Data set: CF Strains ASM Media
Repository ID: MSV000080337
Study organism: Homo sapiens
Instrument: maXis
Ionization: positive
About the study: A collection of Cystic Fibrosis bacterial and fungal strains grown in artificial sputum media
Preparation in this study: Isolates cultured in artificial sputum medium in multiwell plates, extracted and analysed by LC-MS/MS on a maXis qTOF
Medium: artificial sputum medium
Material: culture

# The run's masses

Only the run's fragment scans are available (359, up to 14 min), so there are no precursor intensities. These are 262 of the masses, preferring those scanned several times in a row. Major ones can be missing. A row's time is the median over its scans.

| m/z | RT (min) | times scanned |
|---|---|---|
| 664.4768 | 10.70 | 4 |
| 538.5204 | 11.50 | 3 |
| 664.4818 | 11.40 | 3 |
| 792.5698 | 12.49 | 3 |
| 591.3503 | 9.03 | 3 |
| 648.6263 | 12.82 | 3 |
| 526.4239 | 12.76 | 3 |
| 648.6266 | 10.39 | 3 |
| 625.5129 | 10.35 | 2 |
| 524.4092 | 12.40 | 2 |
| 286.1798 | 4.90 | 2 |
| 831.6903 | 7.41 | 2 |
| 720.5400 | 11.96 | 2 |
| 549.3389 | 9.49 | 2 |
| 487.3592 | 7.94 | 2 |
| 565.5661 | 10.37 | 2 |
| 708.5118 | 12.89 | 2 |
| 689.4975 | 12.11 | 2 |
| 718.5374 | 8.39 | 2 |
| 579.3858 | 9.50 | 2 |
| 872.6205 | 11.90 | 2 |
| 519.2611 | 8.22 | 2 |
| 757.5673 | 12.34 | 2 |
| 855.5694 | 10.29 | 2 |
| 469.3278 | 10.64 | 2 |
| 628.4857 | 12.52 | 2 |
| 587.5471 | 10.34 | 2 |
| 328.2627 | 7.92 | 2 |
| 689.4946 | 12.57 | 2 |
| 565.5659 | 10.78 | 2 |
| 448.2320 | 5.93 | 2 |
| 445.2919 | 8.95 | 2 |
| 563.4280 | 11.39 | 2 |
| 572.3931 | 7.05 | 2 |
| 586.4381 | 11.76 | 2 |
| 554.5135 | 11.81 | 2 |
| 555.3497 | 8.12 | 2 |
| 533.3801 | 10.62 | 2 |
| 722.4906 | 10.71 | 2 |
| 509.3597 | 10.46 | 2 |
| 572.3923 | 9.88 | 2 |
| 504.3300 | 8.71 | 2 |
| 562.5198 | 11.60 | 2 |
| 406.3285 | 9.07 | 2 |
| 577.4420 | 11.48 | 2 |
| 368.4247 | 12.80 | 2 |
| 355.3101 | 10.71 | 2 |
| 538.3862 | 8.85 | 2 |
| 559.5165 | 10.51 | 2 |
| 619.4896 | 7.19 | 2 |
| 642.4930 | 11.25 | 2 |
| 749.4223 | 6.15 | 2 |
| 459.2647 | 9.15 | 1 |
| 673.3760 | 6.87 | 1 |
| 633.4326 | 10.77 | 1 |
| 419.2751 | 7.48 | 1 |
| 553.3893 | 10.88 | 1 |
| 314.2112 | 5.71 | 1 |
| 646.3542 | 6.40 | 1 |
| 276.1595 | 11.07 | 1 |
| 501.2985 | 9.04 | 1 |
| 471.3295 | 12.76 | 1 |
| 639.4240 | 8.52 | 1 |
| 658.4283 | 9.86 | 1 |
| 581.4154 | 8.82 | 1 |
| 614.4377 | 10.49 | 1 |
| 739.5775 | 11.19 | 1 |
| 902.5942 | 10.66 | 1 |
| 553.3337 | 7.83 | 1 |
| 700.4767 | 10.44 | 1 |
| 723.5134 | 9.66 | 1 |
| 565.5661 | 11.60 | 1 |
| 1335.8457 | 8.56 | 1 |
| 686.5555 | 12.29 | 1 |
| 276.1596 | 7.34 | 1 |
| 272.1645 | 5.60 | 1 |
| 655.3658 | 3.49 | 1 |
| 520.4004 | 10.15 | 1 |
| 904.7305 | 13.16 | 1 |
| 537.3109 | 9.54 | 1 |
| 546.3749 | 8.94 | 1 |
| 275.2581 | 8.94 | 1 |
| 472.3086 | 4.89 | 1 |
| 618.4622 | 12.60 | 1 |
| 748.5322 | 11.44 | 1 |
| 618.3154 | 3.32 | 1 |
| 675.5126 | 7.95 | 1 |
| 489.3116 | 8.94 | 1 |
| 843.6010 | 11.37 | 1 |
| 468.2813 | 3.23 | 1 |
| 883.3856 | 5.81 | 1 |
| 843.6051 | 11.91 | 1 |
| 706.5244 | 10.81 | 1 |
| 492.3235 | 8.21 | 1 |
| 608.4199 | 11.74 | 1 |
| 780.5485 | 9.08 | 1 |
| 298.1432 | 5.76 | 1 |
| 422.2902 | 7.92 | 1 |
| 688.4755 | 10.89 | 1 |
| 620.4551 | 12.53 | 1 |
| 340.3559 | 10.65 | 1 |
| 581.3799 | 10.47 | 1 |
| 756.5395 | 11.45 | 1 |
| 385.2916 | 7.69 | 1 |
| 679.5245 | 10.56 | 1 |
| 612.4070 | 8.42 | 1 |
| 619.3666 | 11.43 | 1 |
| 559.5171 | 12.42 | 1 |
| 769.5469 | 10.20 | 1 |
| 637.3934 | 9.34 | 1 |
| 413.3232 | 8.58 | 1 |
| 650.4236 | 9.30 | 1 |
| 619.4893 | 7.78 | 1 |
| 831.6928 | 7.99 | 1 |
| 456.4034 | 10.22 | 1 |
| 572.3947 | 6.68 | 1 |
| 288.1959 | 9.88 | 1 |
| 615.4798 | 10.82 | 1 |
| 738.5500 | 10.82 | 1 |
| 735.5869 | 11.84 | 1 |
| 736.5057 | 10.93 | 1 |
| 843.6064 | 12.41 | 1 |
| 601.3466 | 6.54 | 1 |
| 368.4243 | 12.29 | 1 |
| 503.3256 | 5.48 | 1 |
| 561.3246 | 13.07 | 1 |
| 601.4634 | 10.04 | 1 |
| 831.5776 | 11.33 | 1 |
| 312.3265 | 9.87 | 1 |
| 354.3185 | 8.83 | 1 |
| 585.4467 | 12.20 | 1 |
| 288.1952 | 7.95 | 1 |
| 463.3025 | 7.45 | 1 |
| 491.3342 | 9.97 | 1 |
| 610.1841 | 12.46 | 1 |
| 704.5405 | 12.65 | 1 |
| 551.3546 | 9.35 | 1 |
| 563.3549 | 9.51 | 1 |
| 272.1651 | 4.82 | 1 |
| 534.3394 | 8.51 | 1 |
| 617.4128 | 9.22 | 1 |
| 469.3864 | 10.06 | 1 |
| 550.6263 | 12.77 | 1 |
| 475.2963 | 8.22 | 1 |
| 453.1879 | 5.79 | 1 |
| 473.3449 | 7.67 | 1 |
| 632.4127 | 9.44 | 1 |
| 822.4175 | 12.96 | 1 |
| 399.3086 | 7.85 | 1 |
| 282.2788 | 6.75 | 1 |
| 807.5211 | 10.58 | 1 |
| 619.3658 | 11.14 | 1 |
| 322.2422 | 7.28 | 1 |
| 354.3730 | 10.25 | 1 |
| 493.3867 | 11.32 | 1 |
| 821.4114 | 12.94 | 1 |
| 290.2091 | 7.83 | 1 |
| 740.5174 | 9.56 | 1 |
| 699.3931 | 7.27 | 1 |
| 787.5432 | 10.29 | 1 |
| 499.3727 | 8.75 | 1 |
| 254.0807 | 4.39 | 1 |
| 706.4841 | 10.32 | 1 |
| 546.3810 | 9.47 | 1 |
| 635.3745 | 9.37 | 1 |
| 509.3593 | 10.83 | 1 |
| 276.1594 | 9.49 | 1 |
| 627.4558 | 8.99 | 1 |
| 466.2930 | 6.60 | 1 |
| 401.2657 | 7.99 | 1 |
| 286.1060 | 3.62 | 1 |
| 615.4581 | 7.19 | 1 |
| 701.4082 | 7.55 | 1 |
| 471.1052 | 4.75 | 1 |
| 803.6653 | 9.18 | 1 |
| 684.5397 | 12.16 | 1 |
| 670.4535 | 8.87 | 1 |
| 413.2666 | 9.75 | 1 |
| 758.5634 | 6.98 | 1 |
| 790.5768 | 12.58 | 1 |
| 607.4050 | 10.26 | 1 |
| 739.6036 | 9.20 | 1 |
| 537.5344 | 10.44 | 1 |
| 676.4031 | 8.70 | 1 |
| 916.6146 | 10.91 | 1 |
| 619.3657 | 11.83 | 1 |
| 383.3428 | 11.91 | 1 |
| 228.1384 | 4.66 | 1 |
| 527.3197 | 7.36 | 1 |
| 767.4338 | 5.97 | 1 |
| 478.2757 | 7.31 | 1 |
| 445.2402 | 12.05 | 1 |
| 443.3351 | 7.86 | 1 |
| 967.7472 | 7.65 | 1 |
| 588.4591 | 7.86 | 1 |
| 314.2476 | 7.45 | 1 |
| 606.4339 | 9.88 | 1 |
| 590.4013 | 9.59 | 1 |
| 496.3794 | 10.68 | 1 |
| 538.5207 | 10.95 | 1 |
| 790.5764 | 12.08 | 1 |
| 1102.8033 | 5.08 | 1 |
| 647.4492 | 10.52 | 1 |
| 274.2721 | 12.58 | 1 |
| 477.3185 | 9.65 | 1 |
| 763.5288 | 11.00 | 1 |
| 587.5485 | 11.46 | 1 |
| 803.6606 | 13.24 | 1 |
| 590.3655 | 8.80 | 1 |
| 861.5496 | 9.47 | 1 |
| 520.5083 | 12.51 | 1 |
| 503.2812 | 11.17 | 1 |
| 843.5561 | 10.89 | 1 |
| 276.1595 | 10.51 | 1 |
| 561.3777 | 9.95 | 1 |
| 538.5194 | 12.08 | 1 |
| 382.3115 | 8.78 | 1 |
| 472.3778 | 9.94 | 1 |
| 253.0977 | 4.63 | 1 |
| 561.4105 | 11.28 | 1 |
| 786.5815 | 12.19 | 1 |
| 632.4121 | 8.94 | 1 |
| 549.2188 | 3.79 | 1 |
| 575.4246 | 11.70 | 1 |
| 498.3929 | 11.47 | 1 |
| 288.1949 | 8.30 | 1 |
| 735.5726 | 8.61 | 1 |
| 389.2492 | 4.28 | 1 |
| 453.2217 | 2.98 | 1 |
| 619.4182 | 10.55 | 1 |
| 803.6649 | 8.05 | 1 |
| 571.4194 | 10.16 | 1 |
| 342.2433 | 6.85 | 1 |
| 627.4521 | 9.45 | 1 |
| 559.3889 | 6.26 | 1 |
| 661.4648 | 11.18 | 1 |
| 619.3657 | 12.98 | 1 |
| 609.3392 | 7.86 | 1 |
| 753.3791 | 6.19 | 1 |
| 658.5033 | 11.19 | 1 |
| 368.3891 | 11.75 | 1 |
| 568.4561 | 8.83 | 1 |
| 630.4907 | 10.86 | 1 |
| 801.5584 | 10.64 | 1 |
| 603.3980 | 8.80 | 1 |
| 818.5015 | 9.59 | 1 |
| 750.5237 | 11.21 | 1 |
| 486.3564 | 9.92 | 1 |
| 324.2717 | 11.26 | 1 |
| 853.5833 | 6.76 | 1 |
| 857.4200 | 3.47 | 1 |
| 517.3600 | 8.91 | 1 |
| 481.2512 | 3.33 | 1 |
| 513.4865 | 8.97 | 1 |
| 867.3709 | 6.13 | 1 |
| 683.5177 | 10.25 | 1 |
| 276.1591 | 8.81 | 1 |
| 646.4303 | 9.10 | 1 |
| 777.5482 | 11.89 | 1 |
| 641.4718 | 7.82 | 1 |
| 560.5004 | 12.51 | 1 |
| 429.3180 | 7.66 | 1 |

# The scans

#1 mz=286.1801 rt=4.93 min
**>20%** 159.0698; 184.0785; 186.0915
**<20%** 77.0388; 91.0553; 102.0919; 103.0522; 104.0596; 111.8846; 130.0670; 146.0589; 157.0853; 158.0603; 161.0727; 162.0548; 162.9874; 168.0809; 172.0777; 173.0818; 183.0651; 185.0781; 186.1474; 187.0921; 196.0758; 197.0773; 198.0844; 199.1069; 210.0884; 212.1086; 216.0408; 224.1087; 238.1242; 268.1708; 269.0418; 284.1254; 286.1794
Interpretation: Likely formula C18H23NO2 ([M+H]+, ion C18H24NO2+). Some main peaks are unassigned, so the spectrum may be mixed.

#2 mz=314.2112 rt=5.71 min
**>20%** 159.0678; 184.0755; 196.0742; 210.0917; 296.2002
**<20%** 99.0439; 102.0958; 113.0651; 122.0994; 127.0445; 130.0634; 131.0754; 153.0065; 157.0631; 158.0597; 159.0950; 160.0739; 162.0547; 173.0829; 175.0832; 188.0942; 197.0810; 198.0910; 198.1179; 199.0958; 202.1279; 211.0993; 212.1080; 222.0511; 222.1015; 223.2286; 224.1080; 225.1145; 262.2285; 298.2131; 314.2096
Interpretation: Likely formula C20H27NO2 ([M+H]+, ion C20H28NO2+). Confidence 0.71. Likely class: Quinolines and derivatives.
Peak assignments:
  99.0439 C5H7O2+
  158.0597 C10H8NO+ (C10H20O lost)
  162.0547 C9H8NO2+ (C11H20 lost)
  184.0755 C12H10NO+ (C8H18O lost)
  198.0910 C13H12NO+ (C7H16O lost)
  212.1080 C14H14NO+ (C6H14O lost)
  296.2002 C20H26NO+ (H2O lost)
  314.2096 precursor

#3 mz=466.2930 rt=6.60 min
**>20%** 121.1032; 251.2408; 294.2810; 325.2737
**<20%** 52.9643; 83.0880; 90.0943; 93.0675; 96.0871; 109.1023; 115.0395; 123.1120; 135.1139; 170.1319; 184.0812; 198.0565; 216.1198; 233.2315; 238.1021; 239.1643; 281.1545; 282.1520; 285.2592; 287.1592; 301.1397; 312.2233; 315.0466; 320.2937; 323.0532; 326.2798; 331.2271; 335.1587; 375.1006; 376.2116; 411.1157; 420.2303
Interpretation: Fragments are those of a lysophosphatidylethanolamine. Mass fits LPE 17:1, C22H44NO7P, as [M+H]+. Double-bond position and branching are not determined.
Peak assignments:
  109.1023 C8H13+
  115.0395 C5H7O3+
  239.1643 C14H23O3+
  285.2592 C21H33+
  294.2810 C19H36NO+ (C3H9O6P lost)
  301.1397 C11H26O7P+ (C11H19N lost)
  320.2937 C21H38NO+
  325.2737 C20H37O3+ (C2H8NO4P lost)
  331.2271 C21H31O3+

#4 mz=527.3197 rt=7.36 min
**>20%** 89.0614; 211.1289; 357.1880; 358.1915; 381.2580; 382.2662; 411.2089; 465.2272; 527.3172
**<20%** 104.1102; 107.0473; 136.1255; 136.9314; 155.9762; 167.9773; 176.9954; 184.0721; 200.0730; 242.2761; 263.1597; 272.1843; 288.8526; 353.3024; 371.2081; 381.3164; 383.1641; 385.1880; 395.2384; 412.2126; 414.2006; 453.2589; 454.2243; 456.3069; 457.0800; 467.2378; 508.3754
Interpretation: Likely Rha-C10-C10, CCCCCCCC(CC(=O)O)OC(=O)CC(CCCCCCC)OC1OC(C)C(O)C(O)C1O or a close isomer (C26H48O9, [M+Na]+).

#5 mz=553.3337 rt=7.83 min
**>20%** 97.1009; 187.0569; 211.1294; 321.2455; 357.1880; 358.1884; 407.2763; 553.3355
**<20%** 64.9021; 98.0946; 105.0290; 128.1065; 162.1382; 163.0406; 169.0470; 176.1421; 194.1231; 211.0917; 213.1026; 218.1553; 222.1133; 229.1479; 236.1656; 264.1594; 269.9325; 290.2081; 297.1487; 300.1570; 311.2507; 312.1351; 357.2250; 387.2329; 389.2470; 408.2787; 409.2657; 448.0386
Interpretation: Likely formula C28H50O9 ([M+Na]+, ion C28H50NaO9+). Confidence 0.92. Likely class: Fatty Acyls. A better scan would help confirm this.
Structure candidates for C28H50O9 [M+Na]+, most likely first:
  CCCCCCC=CCC(CC(=O)OC(CCCCCCC)CC(=O)O)OC1OC(C)C(O)C(O)C1O, p=0.11
  CCCCCCCC=CC(CC(=O)O)OC(=O)CC(CCCCCCC)OC1OC(C)C(O)C(O)C1O (in silico), p=0.10
  none of these, p=0.79
Peak assignments:
  97.1009 C7H13+
  169.0470 C6H10NaO4+
  187.0569 C6H12NaO5+
  211.1294 C10H20NaO3+
  387.2329 C18H36NaO7+ (C10H14O2 lost)
  407.2763 C22H40NaO5+ (C6H10O4 lost)
  553.3355 precursor

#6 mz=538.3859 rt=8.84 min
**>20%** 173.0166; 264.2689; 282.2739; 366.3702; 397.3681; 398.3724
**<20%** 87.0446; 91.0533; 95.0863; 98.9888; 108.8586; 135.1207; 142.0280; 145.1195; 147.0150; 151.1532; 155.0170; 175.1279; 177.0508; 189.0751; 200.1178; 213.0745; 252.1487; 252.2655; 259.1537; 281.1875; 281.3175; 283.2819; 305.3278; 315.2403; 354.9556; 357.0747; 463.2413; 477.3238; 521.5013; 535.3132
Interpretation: [M+H]+ of LPE 22:0, C27H56NO7P (rule-based lipid annotation).
Peak assignments:
  87.0446 C4H7O2+
  91.0533 C7H7+
  95.0863 C7H11+
  264.2689 C18H34N+
  281.1875 C13H30O4P+
  366.3702 C24H48NO+ (C3H9O6P lost)
  397.3681 C25H49O3+ (C2H8NO4P lost)

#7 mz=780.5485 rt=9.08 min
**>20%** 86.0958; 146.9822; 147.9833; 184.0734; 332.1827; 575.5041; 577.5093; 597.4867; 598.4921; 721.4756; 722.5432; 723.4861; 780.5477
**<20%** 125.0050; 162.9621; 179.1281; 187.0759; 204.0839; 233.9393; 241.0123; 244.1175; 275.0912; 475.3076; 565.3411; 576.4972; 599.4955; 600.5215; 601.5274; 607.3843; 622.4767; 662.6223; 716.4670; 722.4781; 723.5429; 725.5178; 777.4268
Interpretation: Likely the lipid PC 34:2 (C42H80NO8P, [M+Na]+). Confidence 0.74.
Peak assignments:
  86.0958 C5H12N+
  146.9822 C2H5NaO4P+
  179.1281 C8H19O4+
  187.0759 C12H11O2+
  204.0839 C6H15NNaO5+
  233.9393 C3H2NNaO8P+
  721.4756 C39H71NaO8P+ (C3H9N lost)
  780.5477 precursor

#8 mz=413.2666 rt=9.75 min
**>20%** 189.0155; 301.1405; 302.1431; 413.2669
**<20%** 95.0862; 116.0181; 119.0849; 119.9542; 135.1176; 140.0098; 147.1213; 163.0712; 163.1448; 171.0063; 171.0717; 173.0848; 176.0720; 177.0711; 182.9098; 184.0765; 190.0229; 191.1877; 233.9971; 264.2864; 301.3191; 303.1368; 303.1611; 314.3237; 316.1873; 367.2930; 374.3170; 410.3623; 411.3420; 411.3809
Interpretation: Tentatively Dioctyl Phthalate, CCCCCCCCOC(=O)c1ccccc1C(=O)OCCCCCCCC or a related isomer (C24H38O4, [M+Na]+). Confidence 0.52. Likely class: Benzene and substituted derivatives.
Structure candidates for C24H38O4 [M+Na]+, most likely first:
  Dioctyl Phthalate, CCCCCCCCOC(=O)c1ccccc1C(=O)OCCCCCCCC, p=0.32
  Diisooctyl phthalate, CC(C)CCCCCOC(=O)c1ccccc1C(=O)OCCCCCC(C)C, p=0.10
  2-O-(2-ethylhexyl) 1-O-octyl benzene-1,2-dicarboxylate, CCCCCCCCOC(=O)c1ccccc1C(=O)OCC(CC)CCCC, p=0.04
  CCCCCCC(C)OC(=O)c1ccccc1C(=O)OC(C)CCCCCC, p=0.03
  none of these, p=0.51
Peak assignments:
  95.0862 C7H11+
  119.0849 C9H11+
  135.1176 C10H15+
  177.0711 C14H9+
  189.0155 C8H6NaO4+
  301.1405 C16H22NaO4+ (C8H16 lost)
  413.2669 precursor

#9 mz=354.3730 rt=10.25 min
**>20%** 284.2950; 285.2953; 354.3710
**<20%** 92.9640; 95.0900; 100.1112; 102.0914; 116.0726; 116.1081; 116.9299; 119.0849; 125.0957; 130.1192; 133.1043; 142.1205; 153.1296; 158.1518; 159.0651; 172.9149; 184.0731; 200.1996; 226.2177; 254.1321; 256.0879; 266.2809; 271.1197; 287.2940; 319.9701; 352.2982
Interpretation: Likely amylamine-C18:0, CCCCCCCCCCCCCCCCCC(=O)NCCCCC or a close isomer (C23H47NO, [M+H]+). Confidence 0.74. Likely class: Fatty Acyls.
Peak assignments:
  100.1112 C6H14N+
  102.0914 C5H12NO+
  116.1081 C6H14NO+
  125.0957 C8H13O+
  200.1996 C12H26NO+ (C11H22 lost)
  226.2177 C14H28NO+ (C9H20 lost)
  284.2950 C18H38NO+ (C5H10 lost)
  354.3710 precursor

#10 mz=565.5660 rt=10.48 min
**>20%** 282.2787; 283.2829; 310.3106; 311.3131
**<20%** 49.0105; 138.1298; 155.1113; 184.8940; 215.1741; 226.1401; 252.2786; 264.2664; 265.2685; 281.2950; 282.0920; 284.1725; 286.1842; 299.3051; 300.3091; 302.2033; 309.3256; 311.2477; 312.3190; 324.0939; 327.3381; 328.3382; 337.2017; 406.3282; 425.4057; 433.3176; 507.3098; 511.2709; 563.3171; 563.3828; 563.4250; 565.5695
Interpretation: Likely N-[2-(hexadecanoylamino)ethyl]octadecanamide, CCCCCCCCCCCCCCCCCC(=O)NCCNC(=O)CCCCCCCCCCCCCCC or a close isomer (C36H72N2O2, [M+H]+). Confidence 0.72.
Peak assignments:
  264.2664 C18H34N+
  281.2950 C18H37N2+
  282.2787 C18H36NO+
  299.3051 C18H39N2O+
  309.3256 C20H41N2+
  310.3106 C20H40NO+
  327.3381 C20H43N2O+
  565.5695 precursor

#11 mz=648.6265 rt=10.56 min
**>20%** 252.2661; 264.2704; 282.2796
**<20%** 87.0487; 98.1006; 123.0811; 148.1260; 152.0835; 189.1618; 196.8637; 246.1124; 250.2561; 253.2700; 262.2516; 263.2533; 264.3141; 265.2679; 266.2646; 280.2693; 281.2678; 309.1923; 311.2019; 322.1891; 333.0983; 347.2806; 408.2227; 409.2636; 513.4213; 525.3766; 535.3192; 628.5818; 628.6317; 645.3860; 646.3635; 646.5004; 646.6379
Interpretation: Level 3: Cer 18:1;O2/24:1 | C42H81NO3 | [M+H]+.
Peak assignments:
  123.0811 C8H11O+
  262.2516 C18H32N+
  264.2704 C18H34N+
  282.2796 C18H36NO+

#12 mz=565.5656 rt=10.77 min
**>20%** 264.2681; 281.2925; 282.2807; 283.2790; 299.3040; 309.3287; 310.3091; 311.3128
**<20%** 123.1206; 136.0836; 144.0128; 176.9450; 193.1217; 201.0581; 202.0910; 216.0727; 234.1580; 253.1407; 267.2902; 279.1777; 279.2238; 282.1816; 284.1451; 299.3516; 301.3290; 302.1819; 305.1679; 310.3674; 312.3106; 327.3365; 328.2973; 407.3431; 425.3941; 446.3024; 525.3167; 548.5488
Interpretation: Likely N-[2-(hexadecanoylamino)ethyl]octadecanamide, CCCCCCCCCCCCCCCCCC(=O)NCCNC(=O)CCCCCCCCCCCCCCC or a close isomer (C36H72N2O2, [M+H]+). Confidence 0.74. Likely class: Fatty Acyls. A better scan would help confirm this.
Peak assignments:
  193.1217 C12H17O2+
  264.2681 C18H34N+
  282.2807 C18H36NO+
  299.3040 C18H39N2O+
  309.3287 C20H41N2+
  310.3091 C20H40NO+
  327.3365 C20H43N2O+

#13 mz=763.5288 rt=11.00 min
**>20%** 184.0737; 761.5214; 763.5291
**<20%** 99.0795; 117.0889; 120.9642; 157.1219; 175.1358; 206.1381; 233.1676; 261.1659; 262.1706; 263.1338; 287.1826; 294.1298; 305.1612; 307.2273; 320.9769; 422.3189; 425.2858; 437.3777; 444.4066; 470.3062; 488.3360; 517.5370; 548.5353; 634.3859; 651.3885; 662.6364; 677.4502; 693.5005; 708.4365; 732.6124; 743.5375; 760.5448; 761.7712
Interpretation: A weak lead: PS 33:2, C39H72NO10P, [M+NH4]+. A better scan would help confirm this. Confidence 0.65.
Peak assignments:
  99.0795 C6H11O+
  157.1219 C9H17O2+
  184.0737 C5H15NO4P+
  206.1381 C9H20NO4+
  261.1659 C20H21+
  294.1298 C22H16N+
  444.4066 C26H54NO4+
  470.3062 C25H45NO5P+
  488.3360 C22H51NO8P+
  517.5370 C36H69O+
  763.5291 precursor

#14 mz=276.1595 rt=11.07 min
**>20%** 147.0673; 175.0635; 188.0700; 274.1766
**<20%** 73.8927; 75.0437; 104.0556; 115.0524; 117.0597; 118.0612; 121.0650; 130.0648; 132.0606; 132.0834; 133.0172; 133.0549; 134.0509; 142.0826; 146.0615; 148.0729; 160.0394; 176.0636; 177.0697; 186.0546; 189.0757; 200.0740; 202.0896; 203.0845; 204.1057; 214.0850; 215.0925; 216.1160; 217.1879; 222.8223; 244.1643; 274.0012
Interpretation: Likely formula C16H21NO3 ([M+H]+, ion C16H22NO3+). Confidence 0.83.
Peak assignments:
  75.0437 C3H7O2+
  121.0650 C8H9O+ (C8H13NO2 lost)
  130.0648 C9H8N+ (C7H14O3 lost)
  160.0394 C9H6NO2+ (C7H16O lost)
  188.0700 C11H10NO2+ (C5H12O lost)
  214.0850 C13H12NO2+

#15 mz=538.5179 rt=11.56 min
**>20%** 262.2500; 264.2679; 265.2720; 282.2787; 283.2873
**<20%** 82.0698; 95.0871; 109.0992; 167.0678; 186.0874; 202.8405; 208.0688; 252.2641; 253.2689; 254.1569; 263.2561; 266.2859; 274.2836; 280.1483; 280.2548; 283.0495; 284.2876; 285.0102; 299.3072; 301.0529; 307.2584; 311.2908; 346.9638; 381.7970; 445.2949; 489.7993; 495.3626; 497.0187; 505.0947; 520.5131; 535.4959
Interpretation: Level 3: Cer 18:1;O2/16:0 | C34H67NO3 | [M+H]+.
Peak assignments:
  264.2679 C18H34N+
  266.2859 C18H36N+
  282.2787 C18H36NO+
  520.5131 C34H66NO2+ (H2O lost)

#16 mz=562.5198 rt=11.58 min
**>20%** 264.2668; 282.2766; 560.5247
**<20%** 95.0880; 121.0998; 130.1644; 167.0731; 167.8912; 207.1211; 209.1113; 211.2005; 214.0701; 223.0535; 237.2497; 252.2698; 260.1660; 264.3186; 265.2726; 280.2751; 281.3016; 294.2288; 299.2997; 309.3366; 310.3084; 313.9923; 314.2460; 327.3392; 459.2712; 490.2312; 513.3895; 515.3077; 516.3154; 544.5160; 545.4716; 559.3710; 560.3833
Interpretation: [M+H]+ of Cer 18:1;O2/18:2, C36H67NO3 (rule-based lipid annotation).
Peak assignments:
  121.0998 C9H13+
  252.2698 C17H34N+
  264.2668 C18H34N+
  310.3084 C20H40NO+

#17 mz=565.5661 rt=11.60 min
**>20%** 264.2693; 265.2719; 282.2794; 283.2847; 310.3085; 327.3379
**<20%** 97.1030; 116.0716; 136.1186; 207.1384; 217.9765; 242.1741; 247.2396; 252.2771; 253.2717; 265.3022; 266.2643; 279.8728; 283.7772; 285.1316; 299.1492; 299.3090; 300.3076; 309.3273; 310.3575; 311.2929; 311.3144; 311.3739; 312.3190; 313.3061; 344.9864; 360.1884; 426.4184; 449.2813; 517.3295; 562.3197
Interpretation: Tentatively N-[2-(hexadecanoylamino)ethyl]octadecanamide, CCCCCCCCCCCCCCCCCC(=O)NCCNC(=O)CCCCCCCCCCCCCCC or a related isomer (C36H72N2O2, [M+H]+). A better scan would help confirm this. Confidence 0.60.
Peak assignments:
  116.0716 C5H10NO2+
  207.1384 C13H19O2+
  247.2396 C13H31N2O2+
  264.2693 C18H34N+
  282.2794 C18H36NO+
  309.3273 C20H41N2+
  310.3085 C20H40NO+
  311.2929 C20H39O2+
  327.3379 C20H43N2O+

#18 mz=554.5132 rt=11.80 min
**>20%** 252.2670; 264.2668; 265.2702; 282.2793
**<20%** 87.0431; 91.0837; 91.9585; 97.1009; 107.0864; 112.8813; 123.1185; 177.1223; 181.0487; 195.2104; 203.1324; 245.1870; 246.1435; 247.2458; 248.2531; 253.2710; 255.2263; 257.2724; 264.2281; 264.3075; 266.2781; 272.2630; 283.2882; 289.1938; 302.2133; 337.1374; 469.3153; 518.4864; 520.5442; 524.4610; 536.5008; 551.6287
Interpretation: Likely formula C34H67NO4 ([M+H]+, ion C34H68NO4+). Confidence 0.94.
Peak assignments:
  87.0431 C4H7O2+
  97.1009 C7H13+
  107.0864 C8H11+
  195.2104 C14H27+
  252.2670 C17H34N+
  264.2668 C18H34N+
  282.2793 C18H36NO+
  536.5008 C34H66NO3+ (H2O lost)

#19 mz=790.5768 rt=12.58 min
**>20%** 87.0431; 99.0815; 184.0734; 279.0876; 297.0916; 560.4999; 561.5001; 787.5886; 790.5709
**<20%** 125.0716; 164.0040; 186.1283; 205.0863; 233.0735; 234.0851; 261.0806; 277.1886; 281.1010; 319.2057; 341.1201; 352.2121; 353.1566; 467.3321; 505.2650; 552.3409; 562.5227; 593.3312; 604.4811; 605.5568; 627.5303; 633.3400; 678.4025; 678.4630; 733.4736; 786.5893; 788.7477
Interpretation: ether phosphatidylcholine; PC O-38:7; C46H80NO7P; [M+H]+. Only the total of carbons and double bonds is known.
Peak assignments:
  87.0431 C4H7O2+
  99.0815 C6H11O+
  184.0734 C5H15NO4P+
  186.1283 C13H16N+
  205.0863 C12H13O3+
  297.0916 C21H13O2+
  552.3409 C30H51NO6P+
  562.5227 C36H68NO3+
  790.5709 precursor

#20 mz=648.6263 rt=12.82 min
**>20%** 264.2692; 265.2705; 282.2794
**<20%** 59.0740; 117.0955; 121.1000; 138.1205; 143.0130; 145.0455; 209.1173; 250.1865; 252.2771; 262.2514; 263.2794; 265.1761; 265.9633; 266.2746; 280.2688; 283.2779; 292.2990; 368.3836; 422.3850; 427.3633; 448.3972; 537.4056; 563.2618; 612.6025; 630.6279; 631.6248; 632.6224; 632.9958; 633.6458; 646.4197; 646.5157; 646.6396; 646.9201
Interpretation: [M+H]+ of Cer 18:1;O2/24:1, C42H81NO3 (rule-based lipid annotation).
Peak assignments:
  121.1000 C9H13+
  209.1173 C12H17O3+
  262.2514 C18H32N+
  264.2692 C18H34N+
  282.2794 C18H36NO+
  292.2990 C20H38N+

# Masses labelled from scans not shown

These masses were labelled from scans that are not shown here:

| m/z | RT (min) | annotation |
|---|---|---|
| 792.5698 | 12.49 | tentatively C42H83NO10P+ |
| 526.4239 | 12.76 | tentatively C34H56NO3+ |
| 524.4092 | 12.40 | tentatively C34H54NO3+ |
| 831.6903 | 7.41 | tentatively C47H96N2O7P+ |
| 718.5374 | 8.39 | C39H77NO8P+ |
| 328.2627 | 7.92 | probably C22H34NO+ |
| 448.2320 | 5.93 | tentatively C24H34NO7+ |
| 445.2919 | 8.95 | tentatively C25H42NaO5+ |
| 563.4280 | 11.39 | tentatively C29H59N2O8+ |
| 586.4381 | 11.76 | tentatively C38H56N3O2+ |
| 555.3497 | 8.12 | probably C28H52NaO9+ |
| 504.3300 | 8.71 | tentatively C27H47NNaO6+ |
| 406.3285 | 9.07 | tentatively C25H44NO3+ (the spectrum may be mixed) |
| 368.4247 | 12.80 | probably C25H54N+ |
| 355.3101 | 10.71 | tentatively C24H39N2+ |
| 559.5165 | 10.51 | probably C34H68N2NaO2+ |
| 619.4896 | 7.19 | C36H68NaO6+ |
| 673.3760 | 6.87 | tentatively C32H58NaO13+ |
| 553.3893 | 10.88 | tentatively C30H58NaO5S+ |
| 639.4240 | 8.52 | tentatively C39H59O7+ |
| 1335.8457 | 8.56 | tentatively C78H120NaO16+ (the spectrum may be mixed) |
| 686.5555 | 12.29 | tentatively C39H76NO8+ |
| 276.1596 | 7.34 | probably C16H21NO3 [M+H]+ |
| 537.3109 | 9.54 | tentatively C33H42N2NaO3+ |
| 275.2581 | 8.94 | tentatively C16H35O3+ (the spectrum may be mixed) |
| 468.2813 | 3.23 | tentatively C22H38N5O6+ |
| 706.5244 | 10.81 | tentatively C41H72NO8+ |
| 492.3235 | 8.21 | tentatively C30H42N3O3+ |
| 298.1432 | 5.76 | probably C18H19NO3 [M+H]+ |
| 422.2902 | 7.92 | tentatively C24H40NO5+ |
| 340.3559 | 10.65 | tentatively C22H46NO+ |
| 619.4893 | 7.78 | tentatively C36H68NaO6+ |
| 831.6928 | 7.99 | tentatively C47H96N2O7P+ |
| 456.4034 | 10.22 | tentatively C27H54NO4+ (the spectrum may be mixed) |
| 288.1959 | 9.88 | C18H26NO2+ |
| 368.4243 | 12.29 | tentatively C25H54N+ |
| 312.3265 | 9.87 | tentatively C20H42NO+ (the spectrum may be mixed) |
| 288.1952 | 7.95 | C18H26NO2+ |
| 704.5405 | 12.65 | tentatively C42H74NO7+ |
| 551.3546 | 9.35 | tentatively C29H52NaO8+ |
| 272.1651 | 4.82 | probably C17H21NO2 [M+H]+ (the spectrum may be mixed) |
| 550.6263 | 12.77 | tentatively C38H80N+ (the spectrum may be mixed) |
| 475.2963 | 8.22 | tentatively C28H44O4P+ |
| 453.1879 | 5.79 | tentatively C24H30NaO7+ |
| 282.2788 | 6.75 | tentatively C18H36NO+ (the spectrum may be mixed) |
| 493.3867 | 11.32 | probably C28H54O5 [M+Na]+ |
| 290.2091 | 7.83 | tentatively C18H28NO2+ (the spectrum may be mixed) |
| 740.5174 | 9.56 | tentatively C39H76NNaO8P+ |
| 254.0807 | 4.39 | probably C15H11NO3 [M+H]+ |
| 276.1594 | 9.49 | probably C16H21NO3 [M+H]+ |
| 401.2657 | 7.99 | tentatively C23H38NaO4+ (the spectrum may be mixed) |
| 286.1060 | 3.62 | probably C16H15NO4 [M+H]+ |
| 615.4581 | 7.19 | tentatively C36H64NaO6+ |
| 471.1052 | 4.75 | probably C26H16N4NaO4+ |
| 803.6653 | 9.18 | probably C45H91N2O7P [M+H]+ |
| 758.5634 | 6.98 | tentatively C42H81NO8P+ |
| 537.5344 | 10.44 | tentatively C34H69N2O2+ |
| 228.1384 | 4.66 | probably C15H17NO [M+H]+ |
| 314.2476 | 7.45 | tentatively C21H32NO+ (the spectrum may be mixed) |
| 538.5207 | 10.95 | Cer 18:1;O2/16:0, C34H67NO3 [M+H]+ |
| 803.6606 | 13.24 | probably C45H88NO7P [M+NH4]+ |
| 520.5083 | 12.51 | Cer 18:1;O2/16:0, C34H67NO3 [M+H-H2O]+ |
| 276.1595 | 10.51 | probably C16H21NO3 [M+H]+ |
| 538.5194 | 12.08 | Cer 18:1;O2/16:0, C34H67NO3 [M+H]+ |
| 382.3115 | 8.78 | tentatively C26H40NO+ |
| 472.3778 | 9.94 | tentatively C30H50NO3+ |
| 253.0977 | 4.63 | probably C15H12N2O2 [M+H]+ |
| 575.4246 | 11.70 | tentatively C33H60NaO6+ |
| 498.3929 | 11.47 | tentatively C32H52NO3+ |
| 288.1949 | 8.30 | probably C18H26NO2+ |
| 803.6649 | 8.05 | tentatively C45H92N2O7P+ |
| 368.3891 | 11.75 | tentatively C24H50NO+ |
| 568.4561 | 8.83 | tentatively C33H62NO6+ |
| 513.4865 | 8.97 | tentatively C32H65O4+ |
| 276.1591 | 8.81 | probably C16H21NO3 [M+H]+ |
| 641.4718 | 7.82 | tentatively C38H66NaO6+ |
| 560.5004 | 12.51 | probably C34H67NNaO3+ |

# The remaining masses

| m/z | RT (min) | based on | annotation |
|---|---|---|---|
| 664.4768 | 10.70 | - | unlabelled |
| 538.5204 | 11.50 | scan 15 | Cer 18:1;O2/16:0, C34H67NO3 [M+H]+ |
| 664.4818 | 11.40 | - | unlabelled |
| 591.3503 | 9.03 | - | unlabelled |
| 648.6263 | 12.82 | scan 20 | Cer 18:1;O2/24:1, C42H81NO3 [M+H]+ |
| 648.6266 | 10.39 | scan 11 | Cer 18:1;O2/24:1, C42H81NO3 [M+H]+ |
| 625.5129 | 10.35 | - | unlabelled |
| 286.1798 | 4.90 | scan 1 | probably C18H23NO2 [M+H]+ (the spectrum may be mixed) |
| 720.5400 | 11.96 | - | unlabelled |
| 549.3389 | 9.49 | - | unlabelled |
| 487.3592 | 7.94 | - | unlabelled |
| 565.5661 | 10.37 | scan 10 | likely N-[2-(hexadecanoylamino)ethyl]octadecanamide or an isomer, C36H72N2O2 [M+H]+, usually a lab contaminant |
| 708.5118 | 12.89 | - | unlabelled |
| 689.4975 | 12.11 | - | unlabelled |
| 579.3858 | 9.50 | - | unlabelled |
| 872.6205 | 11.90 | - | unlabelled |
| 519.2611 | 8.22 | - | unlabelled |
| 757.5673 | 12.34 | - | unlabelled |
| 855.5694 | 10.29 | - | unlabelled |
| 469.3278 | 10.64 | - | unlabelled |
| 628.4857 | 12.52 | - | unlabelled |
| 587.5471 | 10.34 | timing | probably [M+Na]+ of the molecule that gives 565.5661 (likely N-[2-(hexadecanoylamino)ethyl]octadecanamide or an isomer), usually a lab contaminant |
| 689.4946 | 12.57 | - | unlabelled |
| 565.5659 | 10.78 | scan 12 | likely N-[2-(hexadecanoylamino)ethyl]octadecanamide or an isomer, C36H72N2O2 [M+H]+, usually a lab contaminant |
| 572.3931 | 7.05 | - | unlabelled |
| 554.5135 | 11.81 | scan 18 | probably C34H67NO4 [M+H]+ |
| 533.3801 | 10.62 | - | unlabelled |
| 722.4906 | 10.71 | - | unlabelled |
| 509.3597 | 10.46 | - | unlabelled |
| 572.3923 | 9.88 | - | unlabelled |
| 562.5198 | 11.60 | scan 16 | Cer 18:1;O2/18:2, C36H67NO3 [M+H]+ |
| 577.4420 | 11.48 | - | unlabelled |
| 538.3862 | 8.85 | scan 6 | LPE 22:0, C27H56NO7P [M+H]+ |
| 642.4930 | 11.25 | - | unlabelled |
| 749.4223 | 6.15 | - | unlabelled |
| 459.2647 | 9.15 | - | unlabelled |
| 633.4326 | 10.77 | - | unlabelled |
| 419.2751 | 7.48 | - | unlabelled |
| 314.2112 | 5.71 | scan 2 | probably C20H27NO2 [M+H]+ |
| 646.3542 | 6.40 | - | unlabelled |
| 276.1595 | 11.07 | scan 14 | probably C16H21NO3 [M+H]+ |
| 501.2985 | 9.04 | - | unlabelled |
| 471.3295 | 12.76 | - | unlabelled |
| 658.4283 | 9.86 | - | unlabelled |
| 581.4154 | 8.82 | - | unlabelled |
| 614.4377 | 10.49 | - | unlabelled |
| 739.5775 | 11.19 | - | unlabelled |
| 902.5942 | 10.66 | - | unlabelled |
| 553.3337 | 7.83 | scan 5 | probably C28H50O9 [M+Na]+ |
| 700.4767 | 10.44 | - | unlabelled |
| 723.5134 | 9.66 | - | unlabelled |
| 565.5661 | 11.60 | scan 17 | tentatively N-[2-(hexadecanoylamino)ethyl]octadecanamide or an isomer, C36H72N2O2 [M+H]+, usually a lab contaminant |
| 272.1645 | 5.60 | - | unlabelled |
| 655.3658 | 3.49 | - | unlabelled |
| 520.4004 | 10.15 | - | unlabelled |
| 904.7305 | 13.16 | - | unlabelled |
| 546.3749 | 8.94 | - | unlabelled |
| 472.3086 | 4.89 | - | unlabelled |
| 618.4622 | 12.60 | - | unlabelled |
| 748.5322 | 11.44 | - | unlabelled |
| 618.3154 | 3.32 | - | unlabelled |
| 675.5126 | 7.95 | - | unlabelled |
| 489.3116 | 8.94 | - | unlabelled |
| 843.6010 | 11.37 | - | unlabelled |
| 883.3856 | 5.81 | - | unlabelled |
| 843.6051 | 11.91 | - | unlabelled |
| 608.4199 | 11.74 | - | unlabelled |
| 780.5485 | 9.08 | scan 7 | likely PC 34:2, C42H80NO8P [M+Na]+ |
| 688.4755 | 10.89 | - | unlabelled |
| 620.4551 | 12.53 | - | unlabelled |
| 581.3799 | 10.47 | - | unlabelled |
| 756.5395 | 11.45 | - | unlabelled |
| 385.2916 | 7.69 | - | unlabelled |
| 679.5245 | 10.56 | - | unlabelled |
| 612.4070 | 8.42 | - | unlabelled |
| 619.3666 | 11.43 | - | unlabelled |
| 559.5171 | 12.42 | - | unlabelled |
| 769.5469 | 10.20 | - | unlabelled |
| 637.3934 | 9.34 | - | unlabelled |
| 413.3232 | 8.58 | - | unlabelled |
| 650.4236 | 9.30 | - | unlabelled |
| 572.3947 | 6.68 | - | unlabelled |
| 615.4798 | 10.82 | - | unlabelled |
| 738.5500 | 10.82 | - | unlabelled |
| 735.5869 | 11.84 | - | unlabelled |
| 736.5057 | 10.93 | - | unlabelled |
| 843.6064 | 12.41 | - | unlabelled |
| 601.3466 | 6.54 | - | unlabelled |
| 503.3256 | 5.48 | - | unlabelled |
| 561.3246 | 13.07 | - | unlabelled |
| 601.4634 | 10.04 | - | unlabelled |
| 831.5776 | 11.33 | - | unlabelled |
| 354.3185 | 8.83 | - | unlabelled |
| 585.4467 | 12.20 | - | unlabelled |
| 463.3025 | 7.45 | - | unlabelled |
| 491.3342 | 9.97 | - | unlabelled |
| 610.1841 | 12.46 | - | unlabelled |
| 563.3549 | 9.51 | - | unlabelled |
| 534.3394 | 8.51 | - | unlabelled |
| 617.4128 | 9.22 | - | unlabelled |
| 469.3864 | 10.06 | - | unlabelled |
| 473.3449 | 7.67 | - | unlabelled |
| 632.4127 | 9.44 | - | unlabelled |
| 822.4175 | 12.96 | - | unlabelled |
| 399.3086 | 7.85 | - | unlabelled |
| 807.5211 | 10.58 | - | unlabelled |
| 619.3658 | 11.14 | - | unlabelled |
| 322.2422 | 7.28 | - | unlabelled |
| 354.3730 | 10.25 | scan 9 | likely amylamine-C18:0 or an isomer, C23H47NO [M+H]+ |
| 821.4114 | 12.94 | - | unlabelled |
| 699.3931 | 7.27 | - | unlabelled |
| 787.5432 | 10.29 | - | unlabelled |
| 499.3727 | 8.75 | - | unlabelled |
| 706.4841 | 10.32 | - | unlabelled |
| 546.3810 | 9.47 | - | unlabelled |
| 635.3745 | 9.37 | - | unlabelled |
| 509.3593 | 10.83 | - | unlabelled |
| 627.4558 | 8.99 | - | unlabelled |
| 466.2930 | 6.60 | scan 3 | LPE 17:1, C22H44NO7P [M+H]+ |
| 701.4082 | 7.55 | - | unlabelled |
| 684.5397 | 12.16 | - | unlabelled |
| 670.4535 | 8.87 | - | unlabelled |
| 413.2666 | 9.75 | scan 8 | tentatively Dioctyl Phthalate or an isomer, C24H38O4 [M+Na]+, usually a lab contaminant |
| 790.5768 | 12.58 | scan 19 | PC O-38:7, C46H80NO7P [M+H]+ |
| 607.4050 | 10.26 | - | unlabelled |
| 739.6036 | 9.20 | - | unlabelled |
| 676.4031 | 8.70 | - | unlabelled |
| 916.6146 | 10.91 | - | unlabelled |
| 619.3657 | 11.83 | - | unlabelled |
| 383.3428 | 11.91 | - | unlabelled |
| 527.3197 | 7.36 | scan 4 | likely Rha-C10-C10 or an isomer, C26H48O9 [M+Na]+ |
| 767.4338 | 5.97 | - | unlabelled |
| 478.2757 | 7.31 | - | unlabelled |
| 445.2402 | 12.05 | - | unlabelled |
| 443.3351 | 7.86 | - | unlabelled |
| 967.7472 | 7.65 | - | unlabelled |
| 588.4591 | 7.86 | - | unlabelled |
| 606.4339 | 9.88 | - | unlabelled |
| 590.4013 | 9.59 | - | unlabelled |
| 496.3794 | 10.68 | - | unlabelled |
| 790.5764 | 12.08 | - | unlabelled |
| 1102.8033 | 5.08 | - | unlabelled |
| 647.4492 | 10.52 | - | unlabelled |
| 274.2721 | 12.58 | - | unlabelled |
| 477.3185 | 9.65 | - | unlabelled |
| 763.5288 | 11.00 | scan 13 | tentatively PS 33:2, C39H72NO10P [M+NH4]+ |
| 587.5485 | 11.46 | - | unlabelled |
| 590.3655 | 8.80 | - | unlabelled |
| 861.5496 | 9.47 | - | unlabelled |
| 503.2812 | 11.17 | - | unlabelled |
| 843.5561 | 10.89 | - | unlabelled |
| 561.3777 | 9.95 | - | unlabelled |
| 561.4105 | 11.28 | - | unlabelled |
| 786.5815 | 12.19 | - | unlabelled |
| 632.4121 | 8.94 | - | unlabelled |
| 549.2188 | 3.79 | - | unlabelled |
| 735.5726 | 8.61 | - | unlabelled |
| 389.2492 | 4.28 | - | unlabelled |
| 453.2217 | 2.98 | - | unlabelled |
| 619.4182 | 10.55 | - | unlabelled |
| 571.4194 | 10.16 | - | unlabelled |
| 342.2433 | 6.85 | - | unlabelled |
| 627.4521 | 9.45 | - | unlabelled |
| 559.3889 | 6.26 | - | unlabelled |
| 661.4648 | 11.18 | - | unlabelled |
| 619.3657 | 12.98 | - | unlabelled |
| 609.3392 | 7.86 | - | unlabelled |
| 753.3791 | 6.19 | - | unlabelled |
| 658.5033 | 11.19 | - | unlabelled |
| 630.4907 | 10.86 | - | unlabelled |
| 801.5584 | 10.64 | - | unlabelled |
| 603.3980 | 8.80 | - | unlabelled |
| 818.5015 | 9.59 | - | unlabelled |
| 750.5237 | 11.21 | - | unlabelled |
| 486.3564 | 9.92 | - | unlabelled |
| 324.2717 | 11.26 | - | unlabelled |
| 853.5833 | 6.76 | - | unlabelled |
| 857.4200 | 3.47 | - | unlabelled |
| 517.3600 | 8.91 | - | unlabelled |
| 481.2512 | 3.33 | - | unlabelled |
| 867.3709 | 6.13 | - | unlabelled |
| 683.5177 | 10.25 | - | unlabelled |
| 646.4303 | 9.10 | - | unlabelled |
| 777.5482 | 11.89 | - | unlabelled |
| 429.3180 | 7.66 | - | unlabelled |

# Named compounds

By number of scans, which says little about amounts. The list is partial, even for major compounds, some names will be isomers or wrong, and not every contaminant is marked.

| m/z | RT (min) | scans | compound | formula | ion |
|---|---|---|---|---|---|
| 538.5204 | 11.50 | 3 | Cer 18:1;O2/16:0 | C34H67NO3 | [M+H]+ |
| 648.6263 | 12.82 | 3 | Cer 18:1;O2/24:1 | C42H81NO3 | [M+H]+ |
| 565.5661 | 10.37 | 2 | likely N-[2-(hexadecanoylamino)ethyl]octadecanamide or an isomer, usually a lab contaminant | C36H72N2O2 | [M+H]+ |
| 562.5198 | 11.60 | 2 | Cer 18:1;O2/18:2 | C36H67NO3 | [M+H]+ |
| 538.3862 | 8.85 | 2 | LPE 22:0 | C27H56NO7P | [M+H]+ |
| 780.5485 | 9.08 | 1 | likely PC 34:2 | C42H80NO8P | [M+Na]+ |
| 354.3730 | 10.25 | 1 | likely amylamine-C18:0 or an isomer | C23H47NO | [M+H]+ |
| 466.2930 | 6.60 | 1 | LPE 17:1 | C22H44NO7P | [M+H]+ |
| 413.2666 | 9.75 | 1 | tentatively Dioctyl Phthalate or an isomer, usually a lab contaminant | C24H38O4 | [M+Na]+ |
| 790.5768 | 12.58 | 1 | PC O-38:7 | C46H80NO7P | [M+H]+ |
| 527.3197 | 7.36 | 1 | likely Rha-C10-C10 or an isomer | C26H48O9 | [M+Na]+ |
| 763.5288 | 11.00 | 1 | tentatively PS 33:2 | C39H72NO10P | [M+NH4]+ |